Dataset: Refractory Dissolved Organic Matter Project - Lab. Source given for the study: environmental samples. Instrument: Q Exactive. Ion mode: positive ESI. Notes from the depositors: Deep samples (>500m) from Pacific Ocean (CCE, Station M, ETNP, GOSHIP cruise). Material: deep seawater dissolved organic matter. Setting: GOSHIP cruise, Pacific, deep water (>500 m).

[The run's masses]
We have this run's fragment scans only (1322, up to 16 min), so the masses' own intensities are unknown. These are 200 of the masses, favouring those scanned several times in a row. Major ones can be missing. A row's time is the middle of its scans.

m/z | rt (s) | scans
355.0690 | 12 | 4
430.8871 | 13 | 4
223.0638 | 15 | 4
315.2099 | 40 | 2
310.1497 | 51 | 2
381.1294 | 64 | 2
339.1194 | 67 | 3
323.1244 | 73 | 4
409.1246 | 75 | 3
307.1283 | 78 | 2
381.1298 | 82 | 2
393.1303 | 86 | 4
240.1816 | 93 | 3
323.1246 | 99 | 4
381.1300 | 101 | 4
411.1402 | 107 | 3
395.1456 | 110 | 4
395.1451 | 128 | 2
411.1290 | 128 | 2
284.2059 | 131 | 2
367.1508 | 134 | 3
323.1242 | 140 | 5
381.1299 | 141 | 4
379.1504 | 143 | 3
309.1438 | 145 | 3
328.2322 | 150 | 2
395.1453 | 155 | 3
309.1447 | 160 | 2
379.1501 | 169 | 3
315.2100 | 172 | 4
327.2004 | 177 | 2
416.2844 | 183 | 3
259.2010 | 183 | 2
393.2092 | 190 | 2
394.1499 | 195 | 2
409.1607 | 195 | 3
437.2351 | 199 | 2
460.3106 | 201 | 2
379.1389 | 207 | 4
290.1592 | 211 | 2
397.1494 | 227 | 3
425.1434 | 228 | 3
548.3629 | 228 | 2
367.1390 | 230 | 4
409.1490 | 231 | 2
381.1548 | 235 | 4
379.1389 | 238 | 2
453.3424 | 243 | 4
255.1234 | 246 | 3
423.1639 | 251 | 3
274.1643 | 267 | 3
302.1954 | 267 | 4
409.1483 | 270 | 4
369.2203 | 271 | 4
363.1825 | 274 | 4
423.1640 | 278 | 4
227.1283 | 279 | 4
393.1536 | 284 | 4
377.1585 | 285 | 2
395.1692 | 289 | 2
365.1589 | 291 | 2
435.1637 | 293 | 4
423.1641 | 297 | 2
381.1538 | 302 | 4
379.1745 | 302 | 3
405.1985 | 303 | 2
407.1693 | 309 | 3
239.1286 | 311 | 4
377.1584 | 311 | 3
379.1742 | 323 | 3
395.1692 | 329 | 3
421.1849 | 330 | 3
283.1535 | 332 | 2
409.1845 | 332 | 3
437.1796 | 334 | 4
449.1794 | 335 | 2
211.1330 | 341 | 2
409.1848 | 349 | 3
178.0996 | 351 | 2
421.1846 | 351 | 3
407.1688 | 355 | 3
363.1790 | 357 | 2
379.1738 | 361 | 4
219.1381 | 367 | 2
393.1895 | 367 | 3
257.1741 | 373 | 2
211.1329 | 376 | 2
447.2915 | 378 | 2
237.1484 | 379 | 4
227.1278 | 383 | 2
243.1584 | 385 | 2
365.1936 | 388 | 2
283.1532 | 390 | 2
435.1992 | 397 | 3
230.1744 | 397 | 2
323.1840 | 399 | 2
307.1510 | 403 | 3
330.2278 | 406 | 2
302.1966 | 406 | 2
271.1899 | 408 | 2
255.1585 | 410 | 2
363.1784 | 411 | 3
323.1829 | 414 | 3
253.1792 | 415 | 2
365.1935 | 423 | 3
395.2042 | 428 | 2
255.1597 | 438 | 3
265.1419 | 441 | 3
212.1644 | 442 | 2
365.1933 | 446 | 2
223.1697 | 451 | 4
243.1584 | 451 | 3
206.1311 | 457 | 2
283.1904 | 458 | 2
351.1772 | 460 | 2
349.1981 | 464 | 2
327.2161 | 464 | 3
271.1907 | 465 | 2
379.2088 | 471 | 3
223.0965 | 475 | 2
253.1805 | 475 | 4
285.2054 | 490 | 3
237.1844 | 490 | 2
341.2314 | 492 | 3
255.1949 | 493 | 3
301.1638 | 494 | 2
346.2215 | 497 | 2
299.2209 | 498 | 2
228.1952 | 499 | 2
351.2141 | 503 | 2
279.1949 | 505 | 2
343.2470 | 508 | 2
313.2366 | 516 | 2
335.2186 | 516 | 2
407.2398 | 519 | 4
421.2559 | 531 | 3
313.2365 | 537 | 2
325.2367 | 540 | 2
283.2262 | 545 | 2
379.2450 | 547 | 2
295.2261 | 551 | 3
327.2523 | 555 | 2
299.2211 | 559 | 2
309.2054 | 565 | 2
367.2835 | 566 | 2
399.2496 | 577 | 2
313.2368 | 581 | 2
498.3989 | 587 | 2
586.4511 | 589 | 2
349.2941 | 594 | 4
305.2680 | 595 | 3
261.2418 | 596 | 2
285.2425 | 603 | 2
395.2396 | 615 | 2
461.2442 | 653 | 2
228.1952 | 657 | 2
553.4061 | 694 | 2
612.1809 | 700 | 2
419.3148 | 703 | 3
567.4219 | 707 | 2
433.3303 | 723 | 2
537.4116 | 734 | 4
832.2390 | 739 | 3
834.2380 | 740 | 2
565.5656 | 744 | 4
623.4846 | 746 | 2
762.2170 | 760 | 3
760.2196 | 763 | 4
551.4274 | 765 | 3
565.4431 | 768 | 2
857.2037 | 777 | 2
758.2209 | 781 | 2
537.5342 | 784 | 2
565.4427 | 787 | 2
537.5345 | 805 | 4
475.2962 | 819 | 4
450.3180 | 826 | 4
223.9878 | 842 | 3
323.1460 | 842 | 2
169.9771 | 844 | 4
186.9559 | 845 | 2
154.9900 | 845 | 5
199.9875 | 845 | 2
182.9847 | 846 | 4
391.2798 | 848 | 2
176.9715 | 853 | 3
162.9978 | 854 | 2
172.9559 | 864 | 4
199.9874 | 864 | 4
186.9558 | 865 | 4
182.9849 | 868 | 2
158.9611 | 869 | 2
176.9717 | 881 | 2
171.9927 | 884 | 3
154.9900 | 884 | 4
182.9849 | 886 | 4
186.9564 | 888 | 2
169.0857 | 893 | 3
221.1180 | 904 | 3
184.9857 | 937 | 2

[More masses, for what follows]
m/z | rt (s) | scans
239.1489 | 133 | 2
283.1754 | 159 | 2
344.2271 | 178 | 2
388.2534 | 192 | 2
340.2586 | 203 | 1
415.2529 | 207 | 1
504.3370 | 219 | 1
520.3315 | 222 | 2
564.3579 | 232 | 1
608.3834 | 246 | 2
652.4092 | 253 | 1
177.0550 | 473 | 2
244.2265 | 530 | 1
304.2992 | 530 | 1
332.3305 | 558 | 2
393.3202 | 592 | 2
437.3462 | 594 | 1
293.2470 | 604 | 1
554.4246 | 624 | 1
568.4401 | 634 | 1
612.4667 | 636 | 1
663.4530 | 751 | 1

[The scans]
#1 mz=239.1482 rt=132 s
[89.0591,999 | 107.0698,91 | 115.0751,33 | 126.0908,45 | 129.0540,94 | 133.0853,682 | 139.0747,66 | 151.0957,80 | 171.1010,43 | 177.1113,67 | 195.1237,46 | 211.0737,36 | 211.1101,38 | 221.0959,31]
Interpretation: [M+H]+ of C10H22O6, probably pentaethylene glycol, OCCOCCOCCOCCOCCO. Confidence 0.82. Class: Organooxygen compounds.
Chance of each structure for C10H22O6 [M+H]+: pentaethylene glycol, OCCOCCOCCOCCOCCO 82% | other 18%
Peak assignments: 177.1113 C8H17O4+ (C2H6O2 lost) | 171.1010 C9H15O3+ | 151.0957 C6H15O4+ (C4H8O2 lost) | 139.0747 C8H11O2+ | 133.0853 C6H13O3+ | 129.0540 C6H9O3+ | 107.0698 C4H11O3+ | 89.0591 C4H9O2+

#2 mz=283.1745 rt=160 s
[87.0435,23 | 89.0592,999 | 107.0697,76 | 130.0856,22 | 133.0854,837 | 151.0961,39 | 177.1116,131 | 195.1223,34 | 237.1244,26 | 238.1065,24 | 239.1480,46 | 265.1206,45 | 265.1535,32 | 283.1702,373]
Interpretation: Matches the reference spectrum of Hexaethylene glycol. Formula C12H26O7, ion [M+H]+, structure OCCOCCOCCOCCOCCOCCO. Belongs to Organic oxygen compounds / Organooxygen compounds.
Peak assignments: 239.1480 C10H23O6+ (C2H4O lost) | 195.1223 C8H19O5+ (C4H8O2 lost) | 177.1116 C8H17O4+ | 151.0961 C6H15O4+ | 133.0854 C6H13O3+ | 89.0592 C4H9O2+ | 87.0435 C4H7O2+

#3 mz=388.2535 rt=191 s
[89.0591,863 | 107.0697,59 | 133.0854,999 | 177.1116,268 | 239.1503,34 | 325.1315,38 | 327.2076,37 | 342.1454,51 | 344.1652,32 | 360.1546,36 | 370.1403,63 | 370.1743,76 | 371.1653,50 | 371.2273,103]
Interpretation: [M+NH4]+ of C16H34O9, probably Octaethylene glycol, OCCOCCOCCOCCOCCOCCOCCOCCO. Confidence 0.89. Class: Organooxygen compounds.
Chance of each structure for C16H34O9 [M+NH4]+: Octaethylene glycol, OCCOCCOCCOCCOCCOCCOCCOCCO 89% | other 11%
Peak assignments: 177.1116 C8H17O4+ | 133.0854 C6H13O3+ | 107.0697 C4H11O3+ | 89.0591 C4H9O2+

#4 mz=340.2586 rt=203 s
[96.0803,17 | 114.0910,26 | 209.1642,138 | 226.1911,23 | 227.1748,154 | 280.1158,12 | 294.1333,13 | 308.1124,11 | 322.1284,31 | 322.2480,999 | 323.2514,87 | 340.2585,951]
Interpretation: [M+H]+ of C18H33N3O3, probably O=C1CCCCCNC(=O)CCCCCNC(=O)CCCCCN1. Confidence 0.75. Class: Lactams.
Chance of each structure for C18H33N3O3 [M+H]+: O=C1CCCCCNC(=O)CCCCCNC(=O)CCCCCN1 75% | other 25%
Peak assignments: 340.2585 C18H34N3O3+ (precursor) | 322.2480 C18H32N3O2+ (H2O lost) | 227.1748 C12H23N2O2+ | 209.1642 C12H21N2O+

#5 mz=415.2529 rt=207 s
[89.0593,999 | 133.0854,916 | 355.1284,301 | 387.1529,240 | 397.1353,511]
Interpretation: [M+H]+ of C18H38O10; best candidate, uncertain: Nonaethylene glycol, OCCOCCOCCOCCOCCOCCOCCOCCOCCO. Confidence 0.65. Class: Organooxygen compounds.
Chance of each structure for C18H38O10 [M+H]+: Nonaethylene glycol, OCCOCCOCCOCCOCCOCCOCCOCCOCCO 65% | OCCOCCOCCOCC(COCCO)COCCOCCOCCO 8% | OCCOCCOCCOCCOCCOCC(O)CCC(CO)(CO)CO 5% | other 22%
Peak assignments: 133.0854 C6H13O3+ | 89.0593 C4H9O2+

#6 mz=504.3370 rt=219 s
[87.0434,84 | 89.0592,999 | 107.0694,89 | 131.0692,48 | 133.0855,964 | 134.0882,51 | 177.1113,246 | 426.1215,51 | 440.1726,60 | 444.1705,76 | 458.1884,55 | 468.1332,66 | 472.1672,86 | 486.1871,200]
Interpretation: [M+NH4]+ of C22H46O11; best candidate, uncertain: CCOCCOCCOCCOCCOCCOCCOCCOCCOCCOCCO. Confidence 0.59. Class: Organooxygen compounds.
Chance of each structure for C22H46O11 [M+NH4]+: CCOCCOCCOCCOCCOCCOCCOCCOCCOCCOCCO 59% | OCCOCCOCCOCCOCCCCOCCOCCOCCOCCOCCO 3% | other 38%
Peak assignments: 177.1113 C8H17O4+ | 133.0855 C6H13O3+ | 131.0692 C6H11O3+ | 107.0694 C4H11O3+ | 89.0592 C4H9O2+ | 87.0434 C4H7O2+

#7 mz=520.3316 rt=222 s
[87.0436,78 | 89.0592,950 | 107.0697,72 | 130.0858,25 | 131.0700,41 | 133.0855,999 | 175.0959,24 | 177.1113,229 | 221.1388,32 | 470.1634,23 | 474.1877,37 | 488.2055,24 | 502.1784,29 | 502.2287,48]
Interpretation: undecaethylene glycol, C22H46O12, [M+NH4]+, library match (level 2). SMILES OCCOCCOCCOCCOCCOCCOCCOCCOCCOCCOCCO. Compound class: Organic oxygen compounds > Organooxygen compounds.
Peak assignments: 177.1113 C8H17O4+ | 175.0959 C8H15O4+ | 133.0855 C6H13O3+ | 131.0700 C6H11O3+ | 89.0592 C4H9O2+ | 87.0436 C4H7O2+

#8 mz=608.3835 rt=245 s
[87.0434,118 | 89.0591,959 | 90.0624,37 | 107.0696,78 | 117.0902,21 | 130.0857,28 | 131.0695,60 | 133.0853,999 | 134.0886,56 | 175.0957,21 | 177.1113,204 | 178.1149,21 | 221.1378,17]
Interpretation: C26H54O14, [M+NH4]+: HO-PEG13-OH or an isomer (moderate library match). OCCOCCOCCOCCOCCOCCOCCOCCOCCOCCOCCOCCOCCO.
Peak assignments: 221.1378 C10H21O5+ | 177.1113 C8H17O4+ | 133.0853 C6H13O3+ | 117.0902 C6H13O2+ | 89.0591 C4H9O2+ | 87.0434 C4H7O2+

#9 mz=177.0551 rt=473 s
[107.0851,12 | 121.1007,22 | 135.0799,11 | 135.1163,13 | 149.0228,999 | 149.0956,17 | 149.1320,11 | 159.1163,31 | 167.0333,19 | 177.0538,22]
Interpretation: Likely Monoethyl phthalate, CCOC(=O)c1ccccc1C(=O)O or a close isomer (C10H10O4, [M+H-H2O]+). Confidence 0.75.
Chance of each structure for C10H10O4 [M+H-H2O]+: Monoethyl phthalate, CCOC(=O)c1ccccc1C(=O)O 32% | other 68%
Peak assignments: 177.0538 C10H9O3+ (precursor) | 149.0228 C8H5O3+ (C2H4 lost)

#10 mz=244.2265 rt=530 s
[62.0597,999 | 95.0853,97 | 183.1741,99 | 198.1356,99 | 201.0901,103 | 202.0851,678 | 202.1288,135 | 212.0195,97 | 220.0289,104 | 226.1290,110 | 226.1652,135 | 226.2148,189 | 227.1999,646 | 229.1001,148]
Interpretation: NAE 12:0, C14H29NO2, [M+H]+; N-acylethanolamine by its class-specific fragments.
Peak assignments: 227.1999 C14H27O2+ (NH3 lost) | 226.2148 C14H28NO+ (H2O lost) | 183.1741 C12H23O+ (C2H7NO lost) | 95.0853 C7H11+ | 62.0597 C2H8NO+

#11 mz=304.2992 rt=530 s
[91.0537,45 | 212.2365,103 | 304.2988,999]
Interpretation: Benzododecinium, CCCCCCCCCCCC[N+](C)(C)Cc1ccccc1 or a close isomer (C21H38N, [M]+). Confidence 0.97. Class: Benzene and substituted derivatives.
Peak assignments: 304.2988 C21H38N+ (precursor) | 212.2365 C14H30N+ (C7H8 lost) | 91.0537 C7H7+

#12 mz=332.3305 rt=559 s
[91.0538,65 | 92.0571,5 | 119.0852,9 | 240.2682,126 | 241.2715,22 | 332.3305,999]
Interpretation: Benzyl-dimethyl-tetradecylammonium, CCCCCCCCCCCCCC[N+](C)(C)Cc1ccccc1 or a close isomer (C23H42N, [M]+). Confidence 0.97. Class: Benzene and substituted derivatives.
Peak assignments: 332.3305 C23H42N+ (precursor) | 240.2682 C16H34N+ (C7H8 lost) | 119.0852 C9H11+ | 91.0538 C7H7+

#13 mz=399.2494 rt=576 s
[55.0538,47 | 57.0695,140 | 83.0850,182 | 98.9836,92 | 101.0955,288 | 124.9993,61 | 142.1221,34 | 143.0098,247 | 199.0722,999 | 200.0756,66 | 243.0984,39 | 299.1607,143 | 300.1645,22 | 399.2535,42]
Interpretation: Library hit: Tri(butoxyethyl)phosphate; C18H39O7P; [M+H]+; C(COP(=O)(OCCOCCCC)OCCOCCCC)OCCCC. Class: Organic acids and derivatives / Organic phosphoric acids and derivatives.
Peak assignments: 399.2535 C18H40O7P+ (precursor) | 299.1607 C12H28O6P+ | 243.0984 C8H20O6P+ | 199.0722 C6H16O5P+ | 143.0098 C2H8O5P+ | 124.9993 C2H6O4P+ | 101.0955 C6H13O+ | 98.9836 H4O4P+ | 83.0850 C6H11+ | 57.0695 C4H9+

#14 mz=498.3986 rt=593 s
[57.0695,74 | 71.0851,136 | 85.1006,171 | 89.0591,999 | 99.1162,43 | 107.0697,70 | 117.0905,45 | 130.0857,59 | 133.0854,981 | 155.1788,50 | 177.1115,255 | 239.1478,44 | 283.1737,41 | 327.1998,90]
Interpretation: [M+NH4]+ of C25H52O8; a weak lead is CCCCCCCCCCCOCCOCCOCCOCCOCCOCCOCCO or something close to it. Confidence 0.54. Class: Organooxygen compounds.
Peak assignments: 327.1998 C14H31O8+ | 283.1737 C12H27O7+ | 239.1478 C10H23O6+ | 177.1115 C8H17O4+ | 155.1788 C11H23+ | 133.0854 C6H13O3+ | 117.0905 C6H13O2+ | 107.0697 C4H11O3+ | 99.1162 C7H15+ | 89.0591 C4H9O2+ | 85.1006 C6H13+ | 71.0851 C5H11+ | 57.0695 C4H9+

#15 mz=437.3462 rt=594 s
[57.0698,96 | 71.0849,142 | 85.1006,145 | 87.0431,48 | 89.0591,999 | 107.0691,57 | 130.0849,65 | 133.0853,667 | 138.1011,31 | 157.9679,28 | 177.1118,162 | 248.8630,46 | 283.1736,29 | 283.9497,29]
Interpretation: [M+H]+ of C23H48O7; a weak lead is CCCCCCCCCCCOCCOCCOCCOCCOCCOCCO or something close to it. Confidence 0.59. Class: Organooxygen compounds.
Peak assignments: 177.1118 C8H17O4+ | 133.0853 C6H13O3+ | 107.0691 C4H11O3+ | 89.0591 C4H9O2+ | 87.0431 C4H7O2+ | 85.1006 C6H13+ | 71.0849 C5H11+ | 57.0698 C4H9+

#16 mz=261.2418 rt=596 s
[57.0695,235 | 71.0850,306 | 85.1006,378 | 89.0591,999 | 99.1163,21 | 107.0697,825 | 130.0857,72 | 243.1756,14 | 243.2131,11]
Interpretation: Likely 2-(2-undecoxyethoxy)ethanol, CCCCCCCCCCCOCCOCCO or a close isomer (C15H32O3, [M+H]+). Confidence 0.74. Class: Organooxygen compounds.
Peak assignments: 107.0697 C4H11O3+ | 85.1006 C6H13+ | 71.0850 C5H11+ | 57.0695 C4H9+

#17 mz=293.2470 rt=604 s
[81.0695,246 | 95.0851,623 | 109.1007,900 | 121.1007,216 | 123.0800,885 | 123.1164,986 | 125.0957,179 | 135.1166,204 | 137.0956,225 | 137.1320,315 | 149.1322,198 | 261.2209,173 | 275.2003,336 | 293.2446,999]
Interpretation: A weak lead: FA 18:3 methyl ester, C19H32O2, [M+H]+. Confidence 0.50.
Peak assignments: 293.2446 C19H33O2+ (precursor) | 261.2209 C18H29O+ (CH4O lost) | 149.1322 C11H17+ | 137.1320 C10H17+ | 137.0956 C9H13O+ | 135.1166 C10H15+ | 125.0957 C8H13O+ | 123.1164 C9H15+ | 123.0800 C8H11O+ | 121.1007 C9H13+ | 109.1007 C8H13+ | 95.0851 C7H11+ | 81.0695 C6H9+

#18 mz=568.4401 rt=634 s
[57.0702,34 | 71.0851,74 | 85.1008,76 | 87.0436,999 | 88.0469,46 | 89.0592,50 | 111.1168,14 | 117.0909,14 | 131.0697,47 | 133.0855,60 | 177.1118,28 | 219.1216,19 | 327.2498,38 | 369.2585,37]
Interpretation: [M+NH4]+ of C29H58O9; a weak lead is CCCCCCCCCCCCCOCCOCCOCCOCCOCCOCCOCCOC(C)=O or something close to it. Confidence 0.67. Class: Carboxylic acids and derivatives.
Peak assignments: 133.0855 C6H13O3+ | 131.0697 C6H11O3+ | 89.0592 C4H9O2+ | 87.0436 C4H7O2+ | 85.1008 C6H13+ | 71.0851 C5H11+

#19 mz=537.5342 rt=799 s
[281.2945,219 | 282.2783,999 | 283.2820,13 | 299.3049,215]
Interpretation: Likely N-[2-(hexadecanoylamino)ethyl]hexadecanamide, CCCCCCCCCCCCCCCC(=O)NCCNC(=O)CCCCCCCCCCCCCCC or a close isomer (C34H68N2O2, [M+H]+). Confidence 0.73. Class: Fatty Acyls.
Peak assignments: 299.3049 C18H39N2O+ | 282.2783 C18H36NO+ | 281.2945 C18H37N2+

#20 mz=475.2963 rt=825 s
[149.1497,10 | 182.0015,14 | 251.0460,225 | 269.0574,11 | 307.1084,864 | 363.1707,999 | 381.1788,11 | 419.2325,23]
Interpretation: [M+H]+ of C28H43O4P; best candidate, uncertain: bis(2,4-ditert-butylphenyl) hydrogen phosphate, CC(C)(C)c1ccc(OP(=O)(O)Oc2ccc(C(C)(C)C)cc2C(C)(C)C)c(C(C)(C)C)c1. Confidence 0.59. Class: Organic phosphoric acids and derivatives.
Chance of each structure for C28H43O4P [M+H]+: bis(2,4-ditert-butylphenyl) hydrogen phosphate, CC(C)(C)c1ccc(OP(=O)(O)Oc2ccc(C(C)(C)C)cc2C(C)(C)C)c(C(C)(C)C)c1 59% | other 41%
Peak assignments: 363.1707 C20H28O4P+ | 307.1084 C16H20O4P+ | 251.0460 C12H12O4P+

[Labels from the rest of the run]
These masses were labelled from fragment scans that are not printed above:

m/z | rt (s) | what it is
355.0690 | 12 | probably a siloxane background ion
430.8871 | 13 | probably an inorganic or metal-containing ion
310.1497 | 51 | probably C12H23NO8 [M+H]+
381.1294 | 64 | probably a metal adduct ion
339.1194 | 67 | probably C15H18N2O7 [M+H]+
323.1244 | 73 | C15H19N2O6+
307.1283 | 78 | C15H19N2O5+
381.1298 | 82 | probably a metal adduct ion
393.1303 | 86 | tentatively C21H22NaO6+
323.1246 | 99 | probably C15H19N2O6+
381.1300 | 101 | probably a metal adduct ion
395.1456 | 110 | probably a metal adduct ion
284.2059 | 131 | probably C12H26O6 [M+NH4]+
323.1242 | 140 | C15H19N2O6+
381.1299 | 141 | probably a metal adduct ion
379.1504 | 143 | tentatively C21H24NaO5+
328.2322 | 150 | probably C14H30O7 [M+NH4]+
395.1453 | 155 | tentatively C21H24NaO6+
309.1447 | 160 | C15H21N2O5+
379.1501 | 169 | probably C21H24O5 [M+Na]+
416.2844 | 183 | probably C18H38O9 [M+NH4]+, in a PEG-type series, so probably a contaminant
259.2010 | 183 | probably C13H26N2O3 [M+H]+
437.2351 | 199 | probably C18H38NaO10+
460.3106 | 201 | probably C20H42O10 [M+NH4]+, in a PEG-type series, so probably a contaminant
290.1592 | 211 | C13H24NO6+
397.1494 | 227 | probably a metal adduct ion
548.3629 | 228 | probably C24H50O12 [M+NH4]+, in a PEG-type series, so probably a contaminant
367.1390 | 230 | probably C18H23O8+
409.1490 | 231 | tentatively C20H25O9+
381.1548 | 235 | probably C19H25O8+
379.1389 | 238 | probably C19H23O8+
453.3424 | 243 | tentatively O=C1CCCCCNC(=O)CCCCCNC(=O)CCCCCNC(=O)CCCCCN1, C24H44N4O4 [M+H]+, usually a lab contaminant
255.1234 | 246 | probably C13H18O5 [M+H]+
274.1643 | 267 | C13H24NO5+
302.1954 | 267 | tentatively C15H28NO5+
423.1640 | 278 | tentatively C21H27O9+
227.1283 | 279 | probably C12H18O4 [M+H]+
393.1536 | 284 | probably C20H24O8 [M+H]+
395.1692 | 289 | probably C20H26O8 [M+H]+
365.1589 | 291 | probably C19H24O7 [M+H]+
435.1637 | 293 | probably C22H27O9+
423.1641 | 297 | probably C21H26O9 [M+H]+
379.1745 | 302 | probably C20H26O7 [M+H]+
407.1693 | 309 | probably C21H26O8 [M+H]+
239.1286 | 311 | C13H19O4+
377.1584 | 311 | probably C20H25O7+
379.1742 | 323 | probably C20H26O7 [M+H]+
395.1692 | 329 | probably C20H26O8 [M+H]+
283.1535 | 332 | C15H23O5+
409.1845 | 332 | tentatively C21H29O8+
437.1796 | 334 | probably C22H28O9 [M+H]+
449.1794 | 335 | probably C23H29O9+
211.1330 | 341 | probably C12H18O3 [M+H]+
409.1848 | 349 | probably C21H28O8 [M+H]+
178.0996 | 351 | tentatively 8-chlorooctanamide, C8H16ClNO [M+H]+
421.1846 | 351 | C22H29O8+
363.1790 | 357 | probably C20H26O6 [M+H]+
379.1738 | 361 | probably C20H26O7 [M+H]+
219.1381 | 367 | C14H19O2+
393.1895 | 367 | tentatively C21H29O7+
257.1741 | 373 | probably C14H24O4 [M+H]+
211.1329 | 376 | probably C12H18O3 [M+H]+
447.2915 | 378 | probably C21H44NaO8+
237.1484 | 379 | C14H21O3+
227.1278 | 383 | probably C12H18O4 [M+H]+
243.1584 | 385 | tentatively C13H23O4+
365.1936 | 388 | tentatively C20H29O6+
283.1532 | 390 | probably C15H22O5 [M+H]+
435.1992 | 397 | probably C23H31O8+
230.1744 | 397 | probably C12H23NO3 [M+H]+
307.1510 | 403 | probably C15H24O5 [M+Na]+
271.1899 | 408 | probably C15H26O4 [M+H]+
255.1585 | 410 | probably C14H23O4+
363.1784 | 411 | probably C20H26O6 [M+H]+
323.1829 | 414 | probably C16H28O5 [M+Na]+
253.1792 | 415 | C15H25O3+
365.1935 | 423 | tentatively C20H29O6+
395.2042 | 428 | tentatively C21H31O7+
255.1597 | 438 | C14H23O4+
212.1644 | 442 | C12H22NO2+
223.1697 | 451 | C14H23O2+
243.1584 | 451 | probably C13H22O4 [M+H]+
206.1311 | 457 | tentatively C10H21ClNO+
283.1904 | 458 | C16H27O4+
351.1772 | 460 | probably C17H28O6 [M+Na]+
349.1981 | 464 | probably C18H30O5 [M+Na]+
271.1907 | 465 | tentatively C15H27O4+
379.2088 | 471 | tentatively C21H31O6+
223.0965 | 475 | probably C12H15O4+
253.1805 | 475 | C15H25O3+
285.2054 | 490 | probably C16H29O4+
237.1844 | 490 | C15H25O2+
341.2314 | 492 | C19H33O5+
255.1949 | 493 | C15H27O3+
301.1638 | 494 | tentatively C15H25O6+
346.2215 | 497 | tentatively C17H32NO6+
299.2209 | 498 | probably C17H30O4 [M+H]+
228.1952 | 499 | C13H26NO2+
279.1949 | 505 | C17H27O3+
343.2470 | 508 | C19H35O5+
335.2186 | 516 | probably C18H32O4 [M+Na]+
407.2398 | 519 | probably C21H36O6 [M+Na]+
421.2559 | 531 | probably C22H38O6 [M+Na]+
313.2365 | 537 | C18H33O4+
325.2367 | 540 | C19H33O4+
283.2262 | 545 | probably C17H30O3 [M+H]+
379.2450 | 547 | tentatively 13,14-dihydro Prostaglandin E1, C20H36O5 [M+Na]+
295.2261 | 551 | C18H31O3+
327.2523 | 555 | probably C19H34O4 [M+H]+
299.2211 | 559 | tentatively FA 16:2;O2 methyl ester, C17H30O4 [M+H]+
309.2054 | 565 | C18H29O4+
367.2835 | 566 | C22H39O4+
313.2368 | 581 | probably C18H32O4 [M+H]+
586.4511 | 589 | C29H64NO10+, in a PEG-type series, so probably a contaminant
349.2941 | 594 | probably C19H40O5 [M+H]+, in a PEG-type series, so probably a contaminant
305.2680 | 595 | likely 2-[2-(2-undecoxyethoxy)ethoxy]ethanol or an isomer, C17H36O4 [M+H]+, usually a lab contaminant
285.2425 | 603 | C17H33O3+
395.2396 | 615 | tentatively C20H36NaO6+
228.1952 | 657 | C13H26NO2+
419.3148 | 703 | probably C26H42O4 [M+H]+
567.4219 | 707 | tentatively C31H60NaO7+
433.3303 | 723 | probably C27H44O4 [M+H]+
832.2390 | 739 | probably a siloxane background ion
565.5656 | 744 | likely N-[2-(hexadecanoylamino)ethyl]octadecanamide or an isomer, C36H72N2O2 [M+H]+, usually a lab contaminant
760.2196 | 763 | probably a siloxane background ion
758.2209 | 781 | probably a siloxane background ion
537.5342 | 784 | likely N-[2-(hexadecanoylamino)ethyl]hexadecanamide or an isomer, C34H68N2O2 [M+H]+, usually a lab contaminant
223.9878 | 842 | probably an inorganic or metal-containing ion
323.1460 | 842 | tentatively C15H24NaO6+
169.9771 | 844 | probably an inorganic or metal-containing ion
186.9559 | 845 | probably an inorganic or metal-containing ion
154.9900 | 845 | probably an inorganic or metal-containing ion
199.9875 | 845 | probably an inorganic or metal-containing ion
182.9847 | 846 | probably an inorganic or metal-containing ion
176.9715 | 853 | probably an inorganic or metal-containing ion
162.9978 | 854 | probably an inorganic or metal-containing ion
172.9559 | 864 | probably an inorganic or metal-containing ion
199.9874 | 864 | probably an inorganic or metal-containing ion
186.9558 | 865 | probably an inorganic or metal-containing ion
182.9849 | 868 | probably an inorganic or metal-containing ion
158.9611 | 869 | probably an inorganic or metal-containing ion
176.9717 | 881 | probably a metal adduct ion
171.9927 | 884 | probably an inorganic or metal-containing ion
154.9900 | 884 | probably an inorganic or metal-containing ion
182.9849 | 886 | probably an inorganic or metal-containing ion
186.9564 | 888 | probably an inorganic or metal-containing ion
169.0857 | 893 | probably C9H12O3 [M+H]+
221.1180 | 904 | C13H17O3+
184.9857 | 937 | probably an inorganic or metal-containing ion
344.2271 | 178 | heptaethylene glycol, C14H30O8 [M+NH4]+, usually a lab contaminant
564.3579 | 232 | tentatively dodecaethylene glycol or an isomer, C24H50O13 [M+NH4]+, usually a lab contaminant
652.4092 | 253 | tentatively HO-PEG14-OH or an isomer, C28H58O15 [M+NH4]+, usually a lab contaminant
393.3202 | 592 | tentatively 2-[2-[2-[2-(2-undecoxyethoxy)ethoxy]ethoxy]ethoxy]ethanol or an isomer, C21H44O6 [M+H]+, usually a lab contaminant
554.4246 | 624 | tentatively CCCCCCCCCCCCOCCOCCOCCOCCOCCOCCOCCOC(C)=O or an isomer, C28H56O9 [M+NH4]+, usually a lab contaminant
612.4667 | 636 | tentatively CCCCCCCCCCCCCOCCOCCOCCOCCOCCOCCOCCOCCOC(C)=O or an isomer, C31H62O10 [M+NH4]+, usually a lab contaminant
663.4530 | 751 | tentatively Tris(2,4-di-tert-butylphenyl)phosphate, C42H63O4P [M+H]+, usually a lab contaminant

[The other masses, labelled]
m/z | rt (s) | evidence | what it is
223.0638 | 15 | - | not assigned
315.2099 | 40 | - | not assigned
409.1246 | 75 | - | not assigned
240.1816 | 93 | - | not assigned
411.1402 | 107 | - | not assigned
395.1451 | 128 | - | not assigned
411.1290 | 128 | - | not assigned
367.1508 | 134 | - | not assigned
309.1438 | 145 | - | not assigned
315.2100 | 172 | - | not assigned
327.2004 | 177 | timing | probably [M+H]+ of the molecule that gives 344.2271 (heptaethylene glycol), usually a lab contaminant
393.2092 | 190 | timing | probably [M+Na]+ of the molecule that gives 388.2534 (likely Octaethylene glycol), usually a lab contaminant
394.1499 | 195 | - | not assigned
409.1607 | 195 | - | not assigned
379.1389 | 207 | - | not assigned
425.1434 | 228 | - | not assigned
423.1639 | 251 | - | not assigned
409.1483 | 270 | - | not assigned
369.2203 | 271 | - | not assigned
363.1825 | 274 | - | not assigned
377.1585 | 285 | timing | probably [M+H-H2O]+ of the molecule that gives 395.1692 (C20H26O8)
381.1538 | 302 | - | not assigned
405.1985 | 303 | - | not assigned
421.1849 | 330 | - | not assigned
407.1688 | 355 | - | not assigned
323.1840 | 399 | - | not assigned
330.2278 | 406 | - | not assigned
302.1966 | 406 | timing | probably [M+NH4]+ of the molecule that gives 307.1510 (C15H24O5)
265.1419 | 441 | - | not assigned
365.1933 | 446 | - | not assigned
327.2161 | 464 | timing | probably [M+H]+ of the molecule that gives 349.1981 (C18H30O5)
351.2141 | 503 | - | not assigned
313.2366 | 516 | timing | probably [M+H]+ of the molecule that gives 335.2186 (C18H32O4)
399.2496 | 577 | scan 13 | putatively Tri(butoxyethyl)phosphate, C18H39O7P [M+H]+, usually a lab contaminant
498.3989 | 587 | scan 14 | tentatively CCCCCCCCCCCOCCOCCOCCOCCOCCOCCOCCO or an isomer, C25H52O8 [M+NH4]+, usually a lab contaminant
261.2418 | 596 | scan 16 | likely 2-(2-undecoxyethoxy)ethanol or an isomer, C15H32O3 [M+H]+, usually a lab contaminant
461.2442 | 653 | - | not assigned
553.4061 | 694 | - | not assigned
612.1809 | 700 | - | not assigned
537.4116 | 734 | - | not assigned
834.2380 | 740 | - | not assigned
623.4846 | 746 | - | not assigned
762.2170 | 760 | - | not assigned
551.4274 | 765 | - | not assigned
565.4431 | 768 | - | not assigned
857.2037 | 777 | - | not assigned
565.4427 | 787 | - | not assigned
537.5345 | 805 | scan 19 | likely N-[2-(hexadecanoylamino)ethyl]hexadecanamide or an isomer, C34H68N2O2 [M+H]+, usually a lab contaminant
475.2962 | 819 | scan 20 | tentatively bis(2,4-ditert-butylphenyl) hydrogen phosphate, C28H43O4P [M+H]+, usually a lab contaminant
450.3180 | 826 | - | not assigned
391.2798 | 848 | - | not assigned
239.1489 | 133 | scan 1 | likely pentaethylene glycol, C10H22O6 [M+H]+, usually a lab contaminant
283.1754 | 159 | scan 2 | putatively Hexaethylene glycol, C12H26O7 [M+H]+, usually a lab contaminant
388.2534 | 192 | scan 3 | likely Octaethylene glycol, C16H34O9 [M+NH4]+, usually a lab contaminant
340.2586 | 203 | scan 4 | likely O=C1CCCCCNC(=O)CCCCCNC(=O)CCCCCN1, C18H33N3O3 [M+H]+, usually a lab contaminant
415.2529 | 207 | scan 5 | tentatively Nonaethylene glycol, C18H38O10 [M+H]+, usually a lab contaminant
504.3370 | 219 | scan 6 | tentatively CCOCCOCCOCCOCCOCCOCCOCCOCCOCCOCCO, C22H46O11 [M+NH4]+, usually a lab contaminant
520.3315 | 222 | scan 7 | putatively undecaethylene glycol, C22H46O12 [M+NH4]+, usually a lab contaminant
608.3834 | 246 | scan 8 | tentatively HO-PEG13-OH or an isomer, C26H54O14 [M+NH4]+, usually a lab contaminant
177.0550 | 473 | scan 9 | likely Monoethyl phthalate or an isomer, C10H10O4 [M+H-H2O]+, usually a lab contaminant
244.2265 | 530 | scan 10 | NAE 12:0, C14H29NO2 [M+H]+
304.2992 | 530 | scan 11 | Benzododecinium or an isomer, C21H38N [M]+, usually a lab contaminant
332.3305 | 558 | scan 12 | Benzyl-dimethyl-tetradecylammonium or an isomer, C23H42N [M]+, usually a lab contaminant
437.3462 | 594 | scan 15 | tentatively CCCCCCCCCCCOCCOCCOCCOCCOCCOCCO or an isomer, C23H48O7 [M+H]+, usually a lab contaminant
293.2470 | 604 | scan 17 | tentatively FA 18:3 methyl ester, C19H32O2 [M+H]+
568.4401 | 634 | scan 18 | tentatively CCCCCCCCCCCCCOCCOCCOCCOCCOCCOCCOCCOC(C)=O or an isomer, C29H58O9 [M+NH4]+, usually a lab contaminant

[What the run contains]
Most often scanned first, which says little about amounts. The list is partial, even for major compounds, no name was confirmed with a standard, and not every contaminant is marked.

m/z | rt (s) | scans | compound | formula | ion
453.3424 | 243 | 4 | tentatively O=C1CCCCCNC(=O)CCCCCNC(=O)CCCCCNC(=O)CCCCCN1, usually a lab contaminant | C24H44N4O4 | [M+H]+
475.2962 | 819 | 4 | tentatively bis(2,4-ditert-butylphenyl) hydrogen phosphate, usually a lab contaminant | C28H43O4P | [M+H]+
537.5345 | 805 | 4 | likely N-[2-(hexadecanoylamino)ethyl]hexadecanamide or an isomer, usually a lab contaminant | C34H68N2O2 | [M+H]+
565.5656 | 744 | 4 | likely N-[2-(hexadecanoylamino)ethyl]octadecanamide or an isomer, usually a lab contaminant | C36H72N2O2 | [M+H]+
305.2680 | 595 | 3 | likely 2-[2-(2-undecoxyethoxy)ethoxy]ethanol or an isomer, usually a lab contaminant | C17H36O4 | [M+H]+
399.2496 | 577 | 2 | putatively Tri(butoxyethyl)phosphate, usually a lab contaminant | C18H39O7P | [M+H]+
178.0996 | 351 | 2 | tentatively 8-chlorooctanamide | C8H16ClNO | [M+H]+
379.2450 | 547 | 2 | tentatively 13,14-dihydro Prostaglandin E1 | C20H36O5 | [M+Na]+
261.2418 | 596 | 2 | likely 2-(2-undecoxyethoxy)ethanol or an isomer, usually a lab contaminant | C15H32O3 | [M+H]+
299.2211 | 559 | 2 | tentatively FA 16:2;O2 methyl ester | C17H30O4 | [M+H]+
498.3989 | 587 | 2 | tentatively CCCCCCCCCCCOCCOCCOCCOCCOCCOCCOCCO or an isomer, usually a lab contaminant | C25H52O8 | [M+NH4]+
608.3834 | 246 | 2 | tentatively HO-PEG13-OH or an isomer, usually a lab contaminant | C26H54O14 | [M+NH4]+
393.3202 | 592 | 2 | tentatively 2-[2-[2-[2-(2-undecoxyethoxy)ethoxy]ethoxy]ethoxy]ethanol or an isomer, usually a lab contaminant | C21H44O6 | [M+H]+
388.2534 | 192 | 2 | likely Octaethylene glycol, usually a lab contaminant | C16H34O9 | [M+NH4]+
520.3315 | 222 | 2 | putatively undecaethylene glycol, usually a lab contaminant | C22H46O12 | [M+NH4]+
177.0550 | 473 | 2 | likely Monoethyl phthalate or an isomer, usually a lab contaminant | C10H10O4 | [M+H-H2O]+
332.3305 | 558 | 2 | Benzyl-dimethyl-tetradecylammonium or an isomer, usually a lab contaminant | C23H42N | [M]+
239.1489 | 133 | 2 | likely pentaethylene glycol, usually a lab contaminant | C10H22O6 | [M+H]+
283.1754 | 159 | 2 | putatively Hexaethylene glycol, usually a lab contaminant | C12H26O7 | [M+H]+
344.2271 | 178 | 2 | heptaethylene glycol, usually a lab contaminant | C14H30O8 | [M+NH4]+
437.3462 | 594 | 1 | tentatively CCCCCCCCCCCOCCOCCOCCOCCOCCOCCO or an isomer, usually a lab contaminant | C23H48O7 | [M+H]+
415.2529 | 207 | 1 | tentatively Nonaethylene glycol, usually a lab contaminant | C18H38O10 | [M+H]+
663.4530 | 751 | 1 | tentatively Tris(2,4-di-tert-butylphenyl)phosphate, usually a lab contaminant | C42H63O4P | [M+H]+
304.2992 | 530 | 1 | Benzododecinium or an isomer, usually a lab contaminant | C21H38N | [M]+
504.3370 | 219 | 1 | tentatively CCOCCOCCOCCOCCOCCOCCOCCOCCOCCOCCO, usually a lab contaminant | C22H46O11 | [M+NH4]+
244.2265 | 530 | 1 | NAE 12:0 | C14H29NO2 | [M+H]+
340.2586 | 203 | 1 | likely O=C1CCCCCNC(=O)CCCCCNC(=O)CCCCCN1, usually a lab contaminant | C18H33N3O3 | [M+H]+
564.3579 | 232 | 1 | tentatively dodecaethylene glycol or an isomer, usually a lab contaminant | C24H50O13 | [M+NH4]+
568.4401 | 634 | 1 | tentatively CCCCCCCCCCCCCOCCOCCOCCOCCOCCOCCOCCOC(C)=O or an isomer, usually a lab contaminant | C29H58O9 | [M+NH4]+
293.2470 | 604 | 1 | tentatively FA 18:3 methyl ester | C19H32O2 | [M+H]+
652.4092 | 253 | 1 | tentatively HO-PEG14-OH or an isomer, usually a lab contaminant | C28H58O15 | [M+NH4]+
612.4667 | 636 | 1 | tentatively CCCCCCCCCCCCCOCCOCCOCCOCCOCCOCCOCCOCCOC(C)=O or an isomer, usually a lab contaminant | C31H62O10 | [M+NH4]+
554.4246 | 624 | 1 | tentatively CCCCCCCCCCCCOCCOCCOCCOCCOCCOCCOCCOC(C)=O or an isomer, usually a lab contaminant | C28H56O9 | [M+NH4]+